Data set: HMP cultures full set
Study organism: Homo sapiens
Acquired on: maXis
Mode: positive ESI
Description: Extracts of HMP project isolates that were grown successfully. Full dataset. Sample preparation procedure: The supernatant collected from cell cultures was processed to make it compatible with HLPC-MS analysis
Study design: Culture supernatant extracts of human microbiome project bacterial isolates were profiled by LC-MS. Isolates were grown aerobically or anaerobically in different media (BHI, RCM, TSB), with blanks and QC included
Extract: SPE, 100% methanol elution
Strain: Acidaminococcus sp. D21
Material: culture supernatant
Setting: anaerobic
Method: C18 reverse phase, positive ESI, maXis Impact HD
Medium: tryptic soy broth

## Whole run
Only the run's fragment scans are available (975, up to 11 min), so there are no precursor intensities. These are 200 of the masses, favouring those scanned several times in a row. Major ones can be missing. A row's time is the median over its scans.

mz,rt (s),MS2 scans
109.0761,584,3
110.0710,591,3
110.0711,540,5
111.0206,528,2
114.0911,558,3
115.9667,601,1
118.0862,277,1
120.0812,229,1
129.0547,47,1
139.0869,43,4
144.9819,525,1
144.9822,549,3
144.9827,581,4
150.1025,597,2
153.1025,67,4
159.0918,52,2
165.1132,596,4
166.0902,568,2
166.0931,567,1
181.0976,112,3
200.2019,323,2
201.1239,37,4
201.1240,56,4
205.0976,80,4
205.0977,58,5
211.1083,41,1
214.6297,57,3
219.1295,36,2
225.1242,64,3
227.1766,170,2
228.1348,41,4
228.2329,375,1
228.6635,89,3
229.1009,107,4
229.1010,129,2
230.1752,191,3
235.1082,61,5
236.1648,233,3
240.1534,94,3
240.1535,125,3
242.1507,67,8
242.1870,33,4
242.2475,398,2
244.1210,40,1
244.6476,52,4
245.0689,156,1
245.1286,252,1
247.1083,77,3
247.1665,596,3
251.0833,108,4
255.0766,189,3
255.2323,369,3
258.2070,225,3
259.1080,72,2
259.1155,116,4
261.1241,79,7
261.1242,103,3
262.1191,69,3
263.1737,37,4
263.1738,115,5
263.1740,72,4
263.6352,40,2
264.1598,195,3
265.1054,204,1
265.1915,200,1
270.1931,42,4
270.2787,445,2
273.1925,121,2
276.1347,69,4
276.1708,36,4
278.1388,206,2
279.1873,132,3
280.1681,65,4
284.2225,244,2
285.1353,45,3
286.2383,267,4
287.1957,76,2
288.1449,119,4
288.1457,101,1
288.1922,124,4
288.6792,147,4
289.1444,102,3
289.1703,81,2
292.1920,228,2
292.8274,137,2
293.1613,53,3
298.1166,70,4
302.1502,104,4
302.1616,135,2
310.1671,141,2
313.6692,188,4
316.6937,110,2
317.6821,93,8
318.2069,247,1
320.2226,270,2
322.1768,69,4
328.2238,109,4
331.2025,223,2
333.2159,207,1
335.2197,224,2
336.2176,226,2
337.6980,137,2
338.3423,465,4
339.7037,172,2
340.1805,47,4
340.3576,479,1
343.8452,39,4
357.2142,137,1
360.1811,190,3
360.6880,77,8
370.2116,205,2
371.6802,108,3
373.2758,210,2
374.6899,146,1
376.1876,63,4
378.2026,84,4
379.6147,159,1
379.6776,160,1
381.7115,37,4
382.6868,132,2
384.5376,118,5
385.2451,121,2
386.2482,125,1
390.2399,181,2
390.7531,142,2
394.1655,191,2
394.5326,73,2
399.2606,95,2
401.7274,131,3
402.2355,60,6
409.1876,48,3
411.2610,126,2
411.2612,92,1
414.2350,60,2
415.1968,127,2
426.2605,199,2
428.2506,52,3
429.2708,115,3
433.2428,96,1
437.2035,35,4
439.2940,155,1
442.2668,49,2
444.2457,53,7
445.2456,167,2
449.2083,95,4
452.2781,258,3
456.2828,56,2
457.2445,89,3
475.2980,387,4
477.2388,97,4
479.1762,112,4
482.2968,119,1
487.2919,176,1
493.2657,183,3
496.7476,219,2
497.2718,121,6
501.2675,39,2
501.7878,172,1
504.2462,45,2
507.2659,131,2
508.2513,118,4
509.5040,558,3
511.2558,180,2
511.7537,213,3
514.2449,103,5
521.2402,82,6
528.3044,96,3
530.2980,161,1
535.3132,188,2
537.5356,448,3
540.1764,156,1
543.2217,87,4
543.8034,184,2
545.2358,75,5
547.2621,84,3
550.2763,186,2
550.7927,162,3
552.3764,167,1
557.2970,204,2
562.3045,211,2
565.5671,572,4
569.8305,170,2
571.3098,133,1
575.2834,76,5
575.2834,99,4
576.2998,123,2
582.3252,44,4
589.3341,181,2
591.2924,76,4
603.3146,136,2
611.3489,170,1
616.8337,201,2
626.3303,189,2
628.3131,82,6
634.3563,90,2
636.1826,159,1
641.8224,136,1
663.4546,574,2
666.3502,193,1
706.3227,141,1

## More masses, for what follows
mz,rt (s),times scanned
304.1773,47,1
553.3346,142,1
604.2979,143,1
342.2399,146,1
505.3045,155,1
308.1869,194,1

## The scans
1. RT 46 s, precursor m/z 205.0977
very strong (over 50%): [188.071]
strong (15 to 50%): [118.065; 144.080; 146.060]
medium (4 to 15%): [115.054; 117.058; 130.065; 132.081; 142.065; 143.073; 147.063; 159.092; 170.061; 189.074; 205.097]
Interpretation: Tryptophan, C11H12N2O2, [M+H]+, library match (level 2). SMILES C(c1c[nH]c2ccccc12)C(N)C(=O)O Regioisomers cannot be ruled out by MS2.
Assigned peaks: 205.097 C11H13N2O2+ precursor; 188.071 C11H10NO2+; 170.061 C11H8NO+; 159.092 C10H11N2+ tryptophan immonium; 146.060 C9H8NO+; 144.080 C10H10N+; 143.073 C10H9N+•; 142.065 C10H8N+; 132.081 C9H10N+; 130.065 C9H8N+ indolylmethyl (quinolinium); 118.065 C8H8N+; 115.054 C9H7+

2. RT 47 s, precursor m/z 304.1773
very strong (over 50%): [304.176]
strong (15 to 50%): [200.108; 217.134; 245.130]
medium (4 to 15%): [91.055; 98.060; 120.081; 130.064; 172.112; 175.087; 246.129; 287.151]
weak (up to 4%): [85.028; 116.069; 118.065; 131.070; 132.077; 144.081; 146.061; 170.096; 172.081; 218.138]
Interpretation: [M+H]+ of C15H21N5O2; probably N=C(N)NCCCC1NC(=O)C(Cc2ccccc2)NC1=O or a near isomer. (p = 0.77). Likely class: Carboxylic acids and derivatives.
Assigned peaks: 304.176 C15H22N5O2+ precursor; 287.151 C15H19N4O2+; 245.130 C14H17N2O2+; 217.134 C13H17N2O+; 200.108 C13H14NO+; 175.087 C10H11N2O+; 172.112 C12H14N+; 170.096 C12H12N+; 146.061 C9H8NO+; 144.081 C10H10N+; 132.077 C4H10N3O2+; 130.064 C9H8N+; 120.081 C8H10N+; 118.065 C8H8N+; 98.060 C5H8NO+; 91.055 C7H7+; 85.028 C4H5O2+

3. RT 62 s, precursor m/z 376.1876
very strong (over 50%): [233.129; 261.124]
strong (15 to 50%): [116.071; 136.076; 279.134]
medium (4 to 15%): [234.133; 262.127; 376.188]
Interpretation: [M+H]+ of C19H25N3O5; probably Pro-Tyr-Pro, O=C(NC(Cc1ccc(O)cc1)C(=O)N1CCCC1C(=O)O)C1CCCN1 or a near isomer. (p = 0.74).
Assigned peaks: 376.188 C19H26N3O5+ precursor; 279.134 C14H19N2O4+; 261.124 C14H17N2O3+; 233.129 C13H17N2O2+; 136.076 C8H10NO+; 116.071 C5H10NO2+

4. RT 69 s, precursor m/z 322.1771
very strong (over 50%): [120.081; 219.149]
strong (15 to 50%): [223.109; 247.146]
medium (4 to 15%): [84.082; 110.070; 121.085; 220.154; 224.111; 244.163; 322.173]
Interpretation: [M+H]+ of C16H23N3O4; probably Val-Phe-Gly, CC(C)C(N)C(=O)NC(Cc1ccccc1)C(=O)NCC(=O)O or a near isomer. (p = 0.77).
Assigned peaks: 247.146 C14H19N2O2+; 223.109 C11H15N2O3+; 219.149 C13H19N2O+; 120.081 C8H10N+; 84.082 C5H10N+

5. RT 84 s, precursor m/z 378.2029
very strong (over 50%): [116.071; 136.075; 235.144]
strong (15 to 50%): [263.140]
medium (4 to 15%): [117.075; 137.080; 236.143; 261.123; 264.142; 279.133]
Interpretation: [M+H]+ of C19H27N3O5; a weak lead is Tyr-Val-Pro, CC(C)C(NC(=O)C(N)Cc1ccc(O)cc1)C(=O)N1CCCC1C(=O)O or something close to it. (p = 0.69).
Assigned peaks: 279.133 C14H19N2O4+; 263.140 C14H19N2O3+; 261.123 C14H17N2O3+; 236.143 C17H18N+; 235.144 C13H19N2O2+; 136.075 C8H10NO+; 116.071 C5H10NO2+

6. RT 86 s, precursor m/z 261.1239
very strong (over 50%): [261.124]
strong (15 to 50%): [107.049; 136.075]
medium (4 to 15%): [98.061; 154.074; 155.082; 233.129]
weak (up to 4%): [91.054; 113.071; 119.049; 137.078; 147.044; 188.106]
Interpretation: Level 2: cyclo(tyrosyl-prolyl) | C14H16N2O3 | [M+H]+ | O=C1C(Cc2ccc(O)cc2)N=C(O)C2CCCN12.
Assigned peaks: 261.124 C14H17N2O3+ precursor; 233.129 C13H17N2O2+; 188.106 C12H14NO+; 155.082 C7H11N2O2+; 154.074 C7H10N2O2+•; 147.044 C9H7O2+; 136.075 C8H10NO+ tyrosine immonium; 119.049 C8H7O+; 113.071 C5H9N2O+; 107.049 C7H7O+ hydroxybenzyl; 98.061 C5H8NO+; 91.054 C7H7+ benzyl/tropylium

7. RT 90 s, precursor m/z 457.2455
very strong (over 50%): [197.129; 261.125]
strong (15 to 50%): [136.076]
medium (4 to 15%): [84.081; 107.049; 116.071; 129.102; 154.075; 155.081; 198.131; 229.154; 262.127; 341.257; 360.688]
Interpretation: [M+H]+ of C24H32N4O5; a weak lead is Mabetailiamide, CC(C)C1NC(=O)C2CCCN2C(=O)C(Cc2ccc(O)cc2)NC(=O)C2CCCN2C1=O or something close to it. (p = 0.58).
Assigned peaks: 341.257 C22H33N2O+; 261.125 C14H17N2O3+; 229.154 C11H21N2O3+; 197.129 C10H17N2O2+; 155.081 C7H11N2O2+; 136.076 C8H10NO+; 129.102 C6H13N2O+; 116.071 C5H10NO2+; 107.049 C7H7O+; 84.081 C5H10N+

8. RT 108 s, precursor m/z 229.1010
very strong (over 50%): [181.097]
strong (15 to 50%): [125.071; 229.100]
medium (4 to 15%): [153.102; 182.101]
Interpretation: [M+H]+ of C10H16N2O2S; a weak lead is cyclo(methionylpropyl), CSCCC1NC(=O)C2CCCN2C1=O or something close to it. (p = 0.60).
Assigned peaks: 229.100 C10H17N2O2S+ precursor; 181.097 C9H13N2O2+; 153.102 C8H13N2O+; 125.071 C6H9N2O+

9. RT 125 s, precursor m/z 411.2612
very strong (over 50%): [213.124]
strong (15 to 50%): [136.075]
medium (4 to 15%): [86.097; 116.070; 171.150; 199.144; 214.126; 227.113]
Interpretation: [M+H]+ of C20H34N4O5; a weak lead is CC(C)C(N)C(=O)NC(C(=O)N1CCCC1C(=O)N1CCCC1C(=O)O)C(C)C or something close to it. (p = 0.62).
Assigned peaks: 227.113 C9H15N4O3+; 213.124 C10H17N2O3+; 199.144 C10H19N2O2+; 171.150 C9H19N2O+; 136.075 C8H10NO+; 116.070 C5H10NO2+; 86.097 C5H12N+

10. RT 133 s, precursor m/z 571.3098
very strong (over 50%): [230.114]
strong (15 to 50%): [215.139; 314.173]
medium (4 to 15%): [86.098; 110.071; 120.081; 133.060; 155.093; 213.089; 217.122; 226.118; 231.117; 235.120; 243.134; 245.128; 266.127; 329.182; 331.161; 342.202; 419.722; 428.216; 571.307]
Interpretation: [M+H]+ of C25H42N6O9; a weak lead is CCC(C)C(NC(=O)C(N)CCC(=O)O)C(=O)NC(C(=O)N1CCCC1C(=O)NC(CC(N)=O)C(=O)O)C(C)C or something close to it. (p = 0.51).
Assigned peaks: 571.307 C25H43N6O9+ precursor; 342.202 C16H28N3O5+; 331.161 C13H23N4O6+; 245.128 C14H17N2O2+; 230.114 C9H16N3O4+; 226.118 C10H16N3O3+; 217.122 C14H17O2+; 215.139 C10H19N2O3+; 155.093 C6H11N4O+; 133.060 C4H9N2O3+; 120.081 C8H10N+; 110.071 C5H8N3+; 86.098 C5H12N+
Ranked candidates for C25H42N6O9 [M+H]+: CCC(C)C(NC(=O)C(N)CCC(=O)O)C(=O)NC(C(=O)N1CCCC1C(=O)NC(CC(N)=O)C(=O)O)C(C)C, p=0.13; not listed, p=0.87

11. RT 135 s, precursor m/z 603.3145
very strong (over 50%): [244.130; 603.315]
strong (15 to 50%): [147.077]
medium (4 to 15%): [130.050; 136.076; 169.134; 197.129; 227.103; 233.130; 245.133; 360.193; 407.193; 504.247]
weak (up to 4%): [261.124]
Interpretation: [M+H]+ of C29H42N6O8; probably CC(C)C(N)C(=O)N1CCCC1C(=O)NC(Cc1ccc(O)cc1)C(=O)N1CCCC1C(=O)NC(CCC(N)=O)C(=O)O or a near isomer. (p = 0.77).
Assigned peaks: 603.315 C29H43N6O8+ precursor; 504.247 C24H34N5O7+; 407.193 C19H27N4O6+; 360.193 C19H26N3O4+; 261.124 C14H17N2O3+; 244.130 C10H18N3O4+; 233.130 C13H17N2O2+; 197.129 C10H17N2O2+; 169.134 C9H17N2O+; 147.077 C5H11N2O3+; 136.076 C8H10NO+; 130.050 C5H8NO3+

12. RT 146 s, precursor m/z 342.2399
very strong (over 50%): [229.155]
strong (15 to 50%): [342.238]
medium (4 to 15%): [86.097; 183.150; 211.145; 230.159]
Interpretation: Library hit: diprotin A; C17H31N3O4; [M+H]+; CCC(C)C(N)C(=O)N1CCCC1C(=O)NC(C(=O)O)C(C)CC. Isomers are not excluded.
Assigned peaks: 342.238 C17H32N3O4+ precursor; 229.155 C11H21N2O3+; 211.145 C11H19N2O2+; 183.150 C10H19N2O+; 86.097 C5H12N+

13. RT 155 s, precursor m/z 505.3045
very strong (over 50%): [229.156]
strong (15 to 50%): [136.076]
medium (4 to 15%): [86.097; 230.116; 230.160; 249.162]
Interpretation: [M+H]+ of C26H40N4O6; a weak lead is CCC(C)C(NC(=O)C1CCCN1C(=O)C(NC(=O)C(N)Cc1ccc(O)cc1)C(C)CC)C(=O)O or something close to it. (p = 0.53).
Assigned peaks: 229.156 C11H21N2O3+; 136.076 C8H10NO+; 86.097 C5H12N+
Ranked candidates for C26H40N4O6 [M+H]+: CCC(C)C(NC(=O)C1CCCN1C(=O)C(NC(=O)C(N)Cc1ccc(O)cc1)C(C)CC)C(=O)O, p=0.38; CCC(C)C(NC(=O)C1CCCN1C(=O)C(CC(C)C)NC(=O)C(N)Cc1ccc(O)cc1)C(=O)O (in silico), p=0.03; CCC(C)C(NC(=O)C(N)Cc1ccc(O)cc1)C(=O)N1CCCC1C(=O)NC(CC(C)C)C(=O)O (in silico), p=0.03; not listed, p=0.56

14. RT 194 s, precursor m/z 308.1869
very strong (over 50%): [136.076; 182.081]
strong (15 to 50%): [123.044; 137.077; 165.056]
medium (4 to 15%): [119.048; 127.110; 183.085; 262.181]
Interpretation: C17H25NO4, [M+H]+: Tyr-C8:0 or an isomer (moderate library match). c1cc(CC(NC(=O)CCCCCCC)C(=O)O)ccc1O.
Assigned peaks: 262.181 C16H24NO2+; 182.081 C9H12NO3+; 165.056 C9H9O3+; 136.076 C8H10NO+; 123.044 C7H7O2+

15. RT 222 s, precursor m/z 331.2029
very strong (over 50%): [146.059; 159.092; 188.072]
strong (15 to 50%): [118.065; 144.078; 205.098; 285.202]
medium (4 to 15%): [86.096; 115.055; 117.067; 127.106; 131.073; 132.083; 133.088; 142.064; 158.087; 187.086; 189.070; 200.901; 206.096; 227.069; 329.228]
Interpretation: Tentative: Trp-C8:0 (C19H26N2O3, [M+H]+), CCCCCCCC(=O)NC(Cc1c[nH]c2ccccc12)C(=O)O, or a close isomer.
Assigned peaks: 205.098 C11H13N2O2+; 188.072 C11H10NO2+; 187.086 C11H11N2O+; 159.092 C10H11N2+; 146.059 C9H8NO+; 142.064 C10H8N+; 118.065 C8H8N+; 115.055 C9H7+

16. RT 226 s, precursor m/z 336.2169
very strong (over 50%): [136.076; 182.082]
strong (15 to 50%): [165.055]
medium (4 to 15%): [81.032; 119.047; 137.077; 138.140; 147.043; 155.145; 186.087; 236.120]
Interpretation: Likely C10:0 N-Acyl Tyrosine, CCCCCCCCCC(=O)NC(Cc1ccc(O)cc1)C(=O)O (C19H29NO4, [M+H]+). (p = 0.74).
Assigned peaks: 182.082 C9H12NO3+; 165.055 C9H9O3+; 147.043 C9H7O2+; 136.076 C8H10NO+ tyrosine immonium
Ranked candidates for C19H29NO4 [M+H]+: C10:0 N-Acyl Tyrosine, CCCCCCCCCC(=O)NC(Cc1ccc(O)cc1)C(=O)O, p=0.74; not listed, p=0.26

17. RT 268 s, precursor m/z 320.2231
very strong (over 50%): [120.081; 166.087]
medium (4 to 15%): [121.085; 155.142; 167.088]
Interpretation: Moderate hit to Phe-C10:0, CCCCCCCCCC(=O)NC(Cc1ccccc1)C(=O)O; C19H29NO3 as [M+H]+. The formula is firmer than the structure.
Assigned peaks: 166.087 C9H12NO2+; 155.142 C10H19O+; 120.081 C8H10N+

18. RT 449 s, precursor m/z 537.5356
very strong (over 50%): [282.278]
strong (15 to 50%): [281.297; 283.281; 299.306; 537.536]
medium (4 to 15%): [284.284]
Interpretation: [M+H]+ of C34H68N2O2; a weak lead is N-[2-(hexadecanoylamino)ethyl]hexadecanamide, CCCCCCCCCCCCCCCC(=O)NCCNC(=O)CCCCCCCCCCCCCCC or something close to it. (p = 0.67).
Assigned peaks: 537.536 C34H69N2O2+ precursor; 299.306 C18H39N2O+; 282.278 C18H36NO+; 281.297 C18H37N2+

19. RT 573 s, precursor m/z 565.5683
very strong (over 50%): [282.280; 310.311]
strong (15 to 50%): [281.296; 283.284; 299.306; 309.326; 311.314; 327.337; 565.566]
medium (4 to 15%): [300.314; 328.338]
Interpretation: [M+H]+ of C36H72N2O2; probably N-[2-(hexadecanoylamino)ethyl]octadecanamide, CCCCCCCCCCCCCCCCCC(=O)NCCNC(=O)CCCCCCCCCCCCCCC or a near isomer. (p = 0.73). Likely class: Fatty Acyls.
Assigned peaks: 565.566 C36H73N2O2+ precursor; 327.337 C20H43N2O+; 310.311 C20H40NO+; 309.326 C20H41N2+; 299.306 C18H39N2O+; 282.280 C18H36NO+; 281.296 C18H37N2+

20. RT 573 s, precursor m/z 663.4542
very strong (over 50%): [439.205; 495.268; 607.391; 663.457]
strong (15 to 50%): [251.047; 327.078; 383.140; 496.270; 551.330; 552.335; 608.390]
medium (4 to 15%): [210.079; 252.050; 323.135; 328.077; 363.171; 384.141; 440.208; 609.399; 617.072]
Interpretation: Formula C42H63O4P, ion [M+H]+. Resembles Tris(2,4-di-tert-butylphenyl)phosphate (CC(C)(C)c1ccc(OP(=O)(Oc2ccc(C(C)(C)C)cc2C(C)(C)C)Oc2ccc(C(C)(C)C)cc2C(C)(C)C)c(C(C)(C)C)c1) but not peak for peak; possibly an isomer.
Assigned peaks: 663.457 C42H64O4P+ precursor; 607.391 C38H56O4P+; 552.335 C34H49O4P+•; 551.330 C34H48O4P+; 495.268 C30H40O4P+; 439.205 C26H32O4P+; 383.140 C22H24O4P+; 327.078 C18H16O4P+

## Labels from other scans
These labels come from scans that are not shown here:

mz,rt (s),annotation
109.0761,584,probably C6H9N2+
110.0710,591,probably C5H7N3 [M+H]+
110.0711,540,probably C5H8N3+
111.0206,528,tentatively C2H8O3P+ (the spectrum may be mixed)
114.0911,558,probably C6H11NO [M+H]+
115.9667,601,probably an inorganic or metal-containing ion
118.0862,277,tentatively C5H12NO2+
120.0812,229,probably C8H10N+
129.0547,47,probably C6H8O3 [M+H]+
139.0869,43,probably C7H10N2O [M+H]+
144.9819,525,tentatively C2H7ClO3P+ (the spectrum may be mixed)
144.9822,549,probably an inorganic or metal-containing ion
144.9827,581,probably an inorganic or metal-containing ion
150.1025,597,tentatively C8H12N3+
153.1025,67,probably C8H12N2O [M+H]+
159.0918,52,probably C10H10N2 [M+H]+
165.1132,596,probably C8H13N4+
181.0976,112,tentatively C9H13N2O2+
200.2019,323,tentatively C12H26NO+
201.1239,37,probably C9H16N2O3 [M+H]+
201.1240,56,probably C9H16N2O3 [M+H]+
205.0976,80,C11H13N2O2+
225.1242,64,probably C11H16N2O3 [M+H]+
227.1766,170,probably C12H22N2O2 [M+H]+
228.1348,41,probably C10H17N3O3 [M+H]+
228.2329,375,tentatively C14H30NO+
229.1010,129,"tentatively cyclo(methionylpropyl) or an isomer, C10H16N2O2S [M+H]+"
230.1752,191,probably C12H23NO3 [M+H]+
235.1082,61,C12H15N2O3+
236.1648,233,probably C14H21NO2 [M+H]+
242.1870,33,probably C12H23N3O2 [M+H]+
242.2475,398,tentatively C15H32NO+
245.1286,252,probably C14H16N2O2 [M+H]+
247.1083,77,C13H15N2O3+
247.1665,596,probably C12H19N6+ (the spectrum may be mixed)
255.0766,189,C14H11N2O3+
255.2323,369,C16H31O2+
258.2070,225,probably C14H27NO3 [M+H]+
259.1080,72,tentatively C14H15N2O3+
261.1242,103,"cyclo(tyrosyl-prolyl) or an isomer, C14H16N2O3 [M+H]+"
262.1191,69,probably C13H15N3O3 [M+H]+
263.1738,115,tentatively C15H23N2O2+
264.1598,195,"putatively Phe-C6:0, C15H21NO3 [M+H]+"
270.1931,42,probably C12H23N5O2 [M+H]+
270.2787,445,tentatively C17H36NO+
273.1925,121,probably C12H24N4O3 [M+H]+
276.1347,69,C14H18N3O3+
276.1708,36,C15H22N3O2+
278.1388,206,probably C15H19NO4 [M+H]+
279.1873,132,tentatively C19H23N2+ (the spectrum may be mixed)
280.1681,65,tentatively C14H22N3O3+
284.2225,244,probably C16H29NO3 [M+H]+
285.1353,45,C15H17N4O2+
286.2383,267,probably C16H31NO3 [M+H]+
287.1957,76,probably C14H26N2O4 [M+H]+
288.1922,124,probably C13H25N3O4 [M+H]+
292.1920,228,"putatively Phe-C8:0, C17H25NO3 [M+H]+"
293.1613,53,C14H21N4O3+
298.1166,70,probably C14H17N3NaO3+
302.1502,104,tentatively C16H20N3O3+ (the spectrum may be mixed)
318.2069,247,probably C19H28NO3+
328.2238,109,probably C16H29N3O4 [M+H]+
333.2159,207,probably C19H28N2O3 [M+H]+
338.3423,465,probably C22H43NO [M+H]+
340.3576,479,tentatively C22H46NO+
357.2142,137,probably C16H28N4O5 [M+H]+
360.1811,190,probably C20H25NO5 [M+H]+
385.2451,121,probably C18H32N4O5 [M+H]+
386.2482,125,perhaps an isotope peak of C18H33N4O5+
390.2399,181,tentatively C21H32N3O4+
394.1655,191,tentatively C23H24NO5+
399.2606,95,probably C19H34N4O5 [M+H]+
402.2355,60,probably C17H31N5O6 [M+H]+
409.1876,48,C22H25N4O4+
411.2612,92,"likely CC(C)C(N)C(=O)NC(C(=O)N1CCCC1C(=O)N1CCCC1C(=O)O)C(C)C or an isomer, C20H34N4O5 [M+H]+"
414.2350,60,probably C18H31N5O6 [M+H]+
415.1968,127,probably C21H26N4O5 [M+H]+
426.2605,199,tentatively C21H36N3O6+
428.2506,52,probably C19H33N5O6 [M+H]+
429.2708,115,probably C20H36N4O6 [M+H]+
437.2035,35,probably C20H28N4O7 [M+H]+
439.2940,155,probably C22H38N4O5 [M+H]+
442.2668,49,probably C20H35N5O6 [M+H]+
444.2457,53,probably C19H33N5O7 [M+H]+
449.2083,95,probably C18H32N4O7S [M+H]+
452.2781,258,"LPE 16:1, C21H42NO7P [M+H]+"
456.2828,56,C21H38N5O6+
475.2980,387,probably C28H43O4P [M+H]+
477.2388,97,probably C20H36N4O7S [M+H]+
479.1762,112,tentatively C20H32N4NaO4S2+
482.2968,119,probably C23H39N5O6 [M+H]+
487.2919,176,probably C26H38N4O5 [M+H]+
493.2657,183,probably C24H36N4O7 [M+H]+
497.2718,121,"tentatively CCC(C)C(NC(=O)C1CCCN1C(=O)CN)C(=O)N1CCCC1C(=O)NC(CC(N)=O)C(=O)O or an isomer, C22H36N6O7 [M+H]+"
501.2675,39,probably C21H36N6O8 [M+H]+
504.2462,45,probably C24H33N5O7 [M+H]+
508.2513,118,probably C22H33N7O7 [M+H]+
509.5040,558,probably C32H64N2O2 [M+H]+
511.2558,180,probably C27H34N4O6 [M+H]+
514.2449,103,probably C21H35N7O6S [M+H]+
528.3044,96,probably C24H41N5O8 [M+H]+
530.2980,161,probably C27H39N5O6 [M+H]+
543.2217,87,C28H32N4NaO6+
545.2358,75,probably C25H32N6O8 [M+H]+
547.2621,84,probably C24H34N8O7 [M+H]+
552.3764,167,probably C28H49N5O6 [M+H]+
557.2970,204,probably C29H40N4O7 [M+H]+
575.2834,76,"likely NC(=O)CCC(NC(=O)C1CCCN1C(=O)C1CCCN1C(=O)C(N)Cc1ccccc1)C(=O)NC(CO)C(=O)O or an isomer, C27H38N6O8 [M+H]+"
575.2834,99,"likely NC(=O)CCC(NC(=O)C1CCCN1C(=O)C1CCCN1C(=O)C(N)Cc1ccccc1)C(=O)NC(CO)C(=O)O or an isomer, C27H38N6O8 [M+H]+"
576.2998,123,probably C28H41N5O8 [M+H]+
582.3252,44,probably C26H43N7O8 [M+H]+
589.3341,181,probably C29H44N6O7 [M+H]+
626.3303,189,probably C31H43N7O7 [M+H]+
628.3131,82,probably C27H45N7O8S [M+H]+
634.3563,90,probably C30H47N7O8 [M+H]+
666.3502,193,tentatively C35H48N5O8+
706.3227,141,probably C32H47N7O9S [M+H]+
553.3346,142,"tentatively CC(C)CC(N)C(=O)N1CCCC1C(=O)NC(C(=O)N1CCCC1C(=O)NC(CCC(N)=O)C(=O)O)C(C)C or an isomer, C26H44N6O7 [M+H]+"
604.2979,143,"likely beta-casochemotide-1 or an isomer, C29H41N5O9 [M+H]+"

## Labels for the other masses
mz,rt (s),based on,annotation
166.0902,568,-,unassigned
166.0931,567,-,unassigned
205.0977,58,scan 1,"putatively Tryptophan, C11H12N2O2 [M+H]+"
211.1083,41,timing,probably [M+H-NH3]+ of the molecule that gives 228.1348 (C10H17N3O3)
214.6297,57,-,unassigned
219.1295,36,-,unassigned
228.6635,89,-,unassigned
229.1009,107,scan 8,"tentatively cyclo(methionylpropyl) or an isomer, C10H16N2O2S [M+H]+"
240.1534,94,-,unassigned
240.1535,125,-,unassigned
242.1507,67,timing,probably [M+NH4]+ of the molecule that gives 225.1242 (C11H16N2O3)
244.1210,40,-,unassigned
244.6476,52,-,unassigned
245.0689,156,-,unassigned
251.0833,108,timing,probably [M+Na]+ of the molecule that gives 229.1009 (tentatively cyclo(methionylpropyl) or an isomer)
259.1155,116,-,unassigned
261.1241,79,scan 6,"putatively cyclo(tyrosyl-prolyl), C14H16N2O3 [M+H]+"
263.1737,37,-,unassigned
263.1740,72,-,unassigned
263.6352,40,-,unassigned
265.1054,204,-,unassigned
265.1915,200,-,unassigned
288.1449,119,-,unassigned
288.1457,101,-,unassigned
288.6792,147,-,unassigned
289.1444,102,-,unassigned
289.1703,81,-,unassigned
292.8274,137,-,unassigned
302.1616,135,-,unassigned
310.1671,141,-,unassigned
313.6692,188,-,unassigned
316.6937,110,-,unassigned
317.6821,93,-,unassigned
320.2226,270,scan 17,"tentatively Phe-C10:0 or an isomer, C19H29NO3 [M+H]+"
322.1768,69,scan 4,"likely Val-Phe-Gly or an isomer, C16H23N3O4 [M+H]+"
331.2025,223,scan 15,"tentatively Trp-C8:0 or an isomer, C19H26N2O3 [M+H]+"
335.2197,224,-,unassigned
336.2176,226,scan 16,"likely C10:0 N-Acyl Tyrosine, C19H29NO4 [M+H]+"
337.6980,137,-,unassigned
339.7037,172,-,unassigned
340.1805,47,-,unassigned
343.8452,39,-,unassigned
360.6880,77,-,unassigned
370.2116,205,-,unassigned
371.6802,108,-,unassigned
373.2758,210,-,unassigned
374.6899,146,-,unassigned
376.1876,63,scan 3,"likely Pro-Tyr-Pro or an isomer, C19H25N3O5 [M+H]+"
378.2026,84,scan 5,"tentatively Tyr-Val-Pro or an isomer, C19H27N3O5 [M+H]+"
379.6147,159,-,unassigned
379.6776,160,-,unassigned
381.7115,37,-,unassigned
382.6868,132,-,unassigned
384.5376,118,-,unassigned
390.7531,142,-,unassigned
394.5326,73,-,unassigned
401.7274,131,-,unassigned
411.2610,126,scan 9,"tentatively CC(C)C(N)C(=O)NC(C(=O)N1CCCC1C(=O)N1CCCC1C(=O)O)C(C)C or an isomer, C20H34N4O5 [M+H]+"
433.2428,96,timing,probably [M+Na]+ of the molecule that gives 411.2612 (C20H34N4O5)
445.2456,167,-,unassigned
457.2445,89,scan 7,"tentatively Mabetailiamide or an isomer, C24H32N4O5 [M+H]+"
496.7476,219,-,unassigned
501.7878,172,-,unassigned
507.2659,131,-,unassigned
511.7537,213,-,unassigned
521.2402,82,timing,probably [2M+H]+ of the molecule that gives 261.1241 (putatively cyclo(tyrosyl-prolyl))
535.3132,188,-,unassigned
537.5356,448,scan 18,"tentatively N-[2-(hexadecanoylamino)ethyl]hexadecanamide or an isomer, C34H68N2O2 [M+H]+, usually a lab contaminant"
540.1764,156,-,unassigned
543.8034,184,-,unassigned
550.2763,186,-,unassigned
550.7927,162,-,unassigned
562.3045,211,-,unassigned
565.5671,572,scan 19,"likely N-[2-(hexadecanoylamino)ethyl]octadecanamide or an isomer, C36H72N2O2 [M+H]+, usually a lab contaminant"
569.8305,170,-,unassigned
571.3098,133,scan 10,"tentatively CCC(C)C(NC(=O)C(N)CCC(=O)O)C(=O)NC(C(=O)N1CCCC1C(=O)NC(CC(N)=O)C(=O)O)C(C)C or an isomer, C25H42N6O9 [M+H]+"
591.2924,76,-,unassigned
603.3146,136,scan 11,"likely CC(C)C(N)C(=O)N1CCCC1C(=O)NC(Cc1ccc(O)cc1)C(=O)N1CCCC1C(=O)NC(CCC(N)=O)C(=O)O or an isomer, C29H42N6O8 [M+H]+"
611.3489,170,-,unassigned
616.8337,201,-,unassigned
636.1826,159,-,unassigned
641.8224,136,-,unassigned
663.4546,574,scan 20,"tentatively Tris(2,4-di-tert-butylphenyl)phosphate or an isomer, C42H63O4P [M+H]+, usually a lab contaminant"
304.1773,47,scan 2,"likely N=C(N)NCCCC1NC(=O)C(Cc2ccccc2)NC1=O or an isomer, C15H21N5O2 [M+H]+"
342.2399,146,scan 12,"putatively diprotin A or an isomer, C17H31N3O4 [M+H]+"
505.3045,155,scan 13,"tentatively CCC(C)C(NC(=O)C1CCCN1C(=O)C(NC(=O)C(N)Cc1ccc(O)cc1)C(C)CC)C(=O)O or an isomer, C26H40N4O6 [M+H]+"
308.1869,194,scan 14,"tentatively Tyr-C8:0 or an isomer, C17H25NO4 [M+H]+"

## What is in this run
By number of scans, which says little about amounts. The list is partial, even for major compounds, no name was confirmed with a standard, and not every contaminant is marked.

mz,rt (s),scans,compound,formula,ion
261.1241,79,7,putatively cyclo(tyrosyl-prolyl),C14H16N2O3,[M+H]+
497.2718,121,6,tentatively CCC(C)C(NC(=O)C1CCCN1C(=O)CN)C(=O)N1CCCC1C(=O)NC(CC(N)=O)C(=O)O or an isomer,C22H36N6O7,[M+H]+
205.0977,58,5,putatively Tryptophan,C11H12N2O2,[M+H]+
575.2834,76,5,likely NC(=O)CCC(NC(=O)C1CCCN1C(=O)C1CCCN1C(=O)C(N)Cc1ccccc1)C(=O)NC(CO)C(=O)O or an isomer,C27H38N6O8,[M+H]+
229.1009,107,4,tentatively cyclo(methionylpropyl) or an isomer,C10H16N2O2S,[M+H]+
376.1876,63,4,likely Pro-Tyr-Pro or an isomer,C19H25N3O5,[M+H]+
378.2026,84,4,tentatively Tyr-Val-Pro or an isomer,C19H27N3O5,[M+H]+
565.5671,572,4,"likely N-[2-(hexadecanoylamino)ethyl]octadecanamide or an isomer, usually a lab contaminant",C36H72N2O2,[M+H]+
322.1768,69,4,likely Val-Phe-Gly or an isomer,C16H23N3O4,[M+H]+
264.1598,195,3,putatively Phe-C6:0,C15H21NO3,[M+H]+
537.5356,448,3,"tentatively N-[2-(hexadecanoylamino)ethyl]hexadecanamide or an isomer, usually a lab contaminant",C34H68N2O2,[M+H]+
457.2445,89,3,tentatively Mabetailiamide or an isomer,C24H32N4O5,[M+H]+
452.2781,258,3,LPE 16:1,C21H42NO7P,[M+H]+
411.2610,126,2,tentatively CC(C)C(N)C(=O)NC(C(=O)N1CCCC1C(=O)N1CCCC1C(=O)O)C(C)C or an isomer,C20H34N4O5,[M+H]+
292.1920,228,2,putatively Phe-C8:0,C17H25NO3,[M+H]+
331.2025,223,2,tentatively Trp-C8:0 or an isomer,C19H26N2O3,[M+H]+
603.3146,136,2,likely CC(C)C(N)C(=O)N1CCCC1C(=O)NC(Cc1ccc(O)cc1)C(=O)N1CCCC1C(=O)NC(CCC(N)=O)C(=O)O or an isomer,C29H42N6O8,[M+H]+
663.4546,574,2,"tentatively Tris(2,4-di-tert-butylphenyl)phosphate or an isomer, usually a lab contaminant",C42H63O4P,[M+H]+
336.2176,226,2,likely C10:0 N-Acyl Tyrosine,C19H29NO4,[M+H]+
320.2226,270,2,tentatively Phe-C10:0 or an isomer,C19H29NO3,[M+H]+
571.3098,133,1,tentatively CCC(C)C(NC(=O)C(N)CCC(=O)O)C(=O)NC(C(=O)N1CCCC1C(=O)NC(CC(N)=O)C(=O)O)C(C)C or an isomer,C25H42N6O9,[M+H]+
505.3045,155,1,tentatively CCC(C)C(NC(=O)C1CCCN1C(=O)C(NC(=O)C(N)Cc1ccc(O)cc1)C(C)CC)C(=O)O or an isomer,C26H40N4O6,[M+H]+
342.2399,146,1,putatively diprotin A or an isomer,C17H31N3O4,[M+H]+
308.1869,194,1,tentatively Tyr-C8:0 or an isomer,C17H25NO4,[M+H]+
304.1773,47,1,likely N=C(N)NCCCC1NC(=O)C(Cc2ccccc2)NC1=O or an isomer,C15H21N5O2,[M+H]+
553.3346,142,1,tentatively CC(C)CC(N)C(=O)N1CCCC1C(=O)NC(C(=O)N1CCCC1C(=O)NC(CCC(N)=O)C(=O)O)C(C)C or an isomer,C26H44N6O7,[M+H]+
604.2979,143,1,likely beta-casochemotide-1 or an isomer,C29H41N5O9,[M+H]+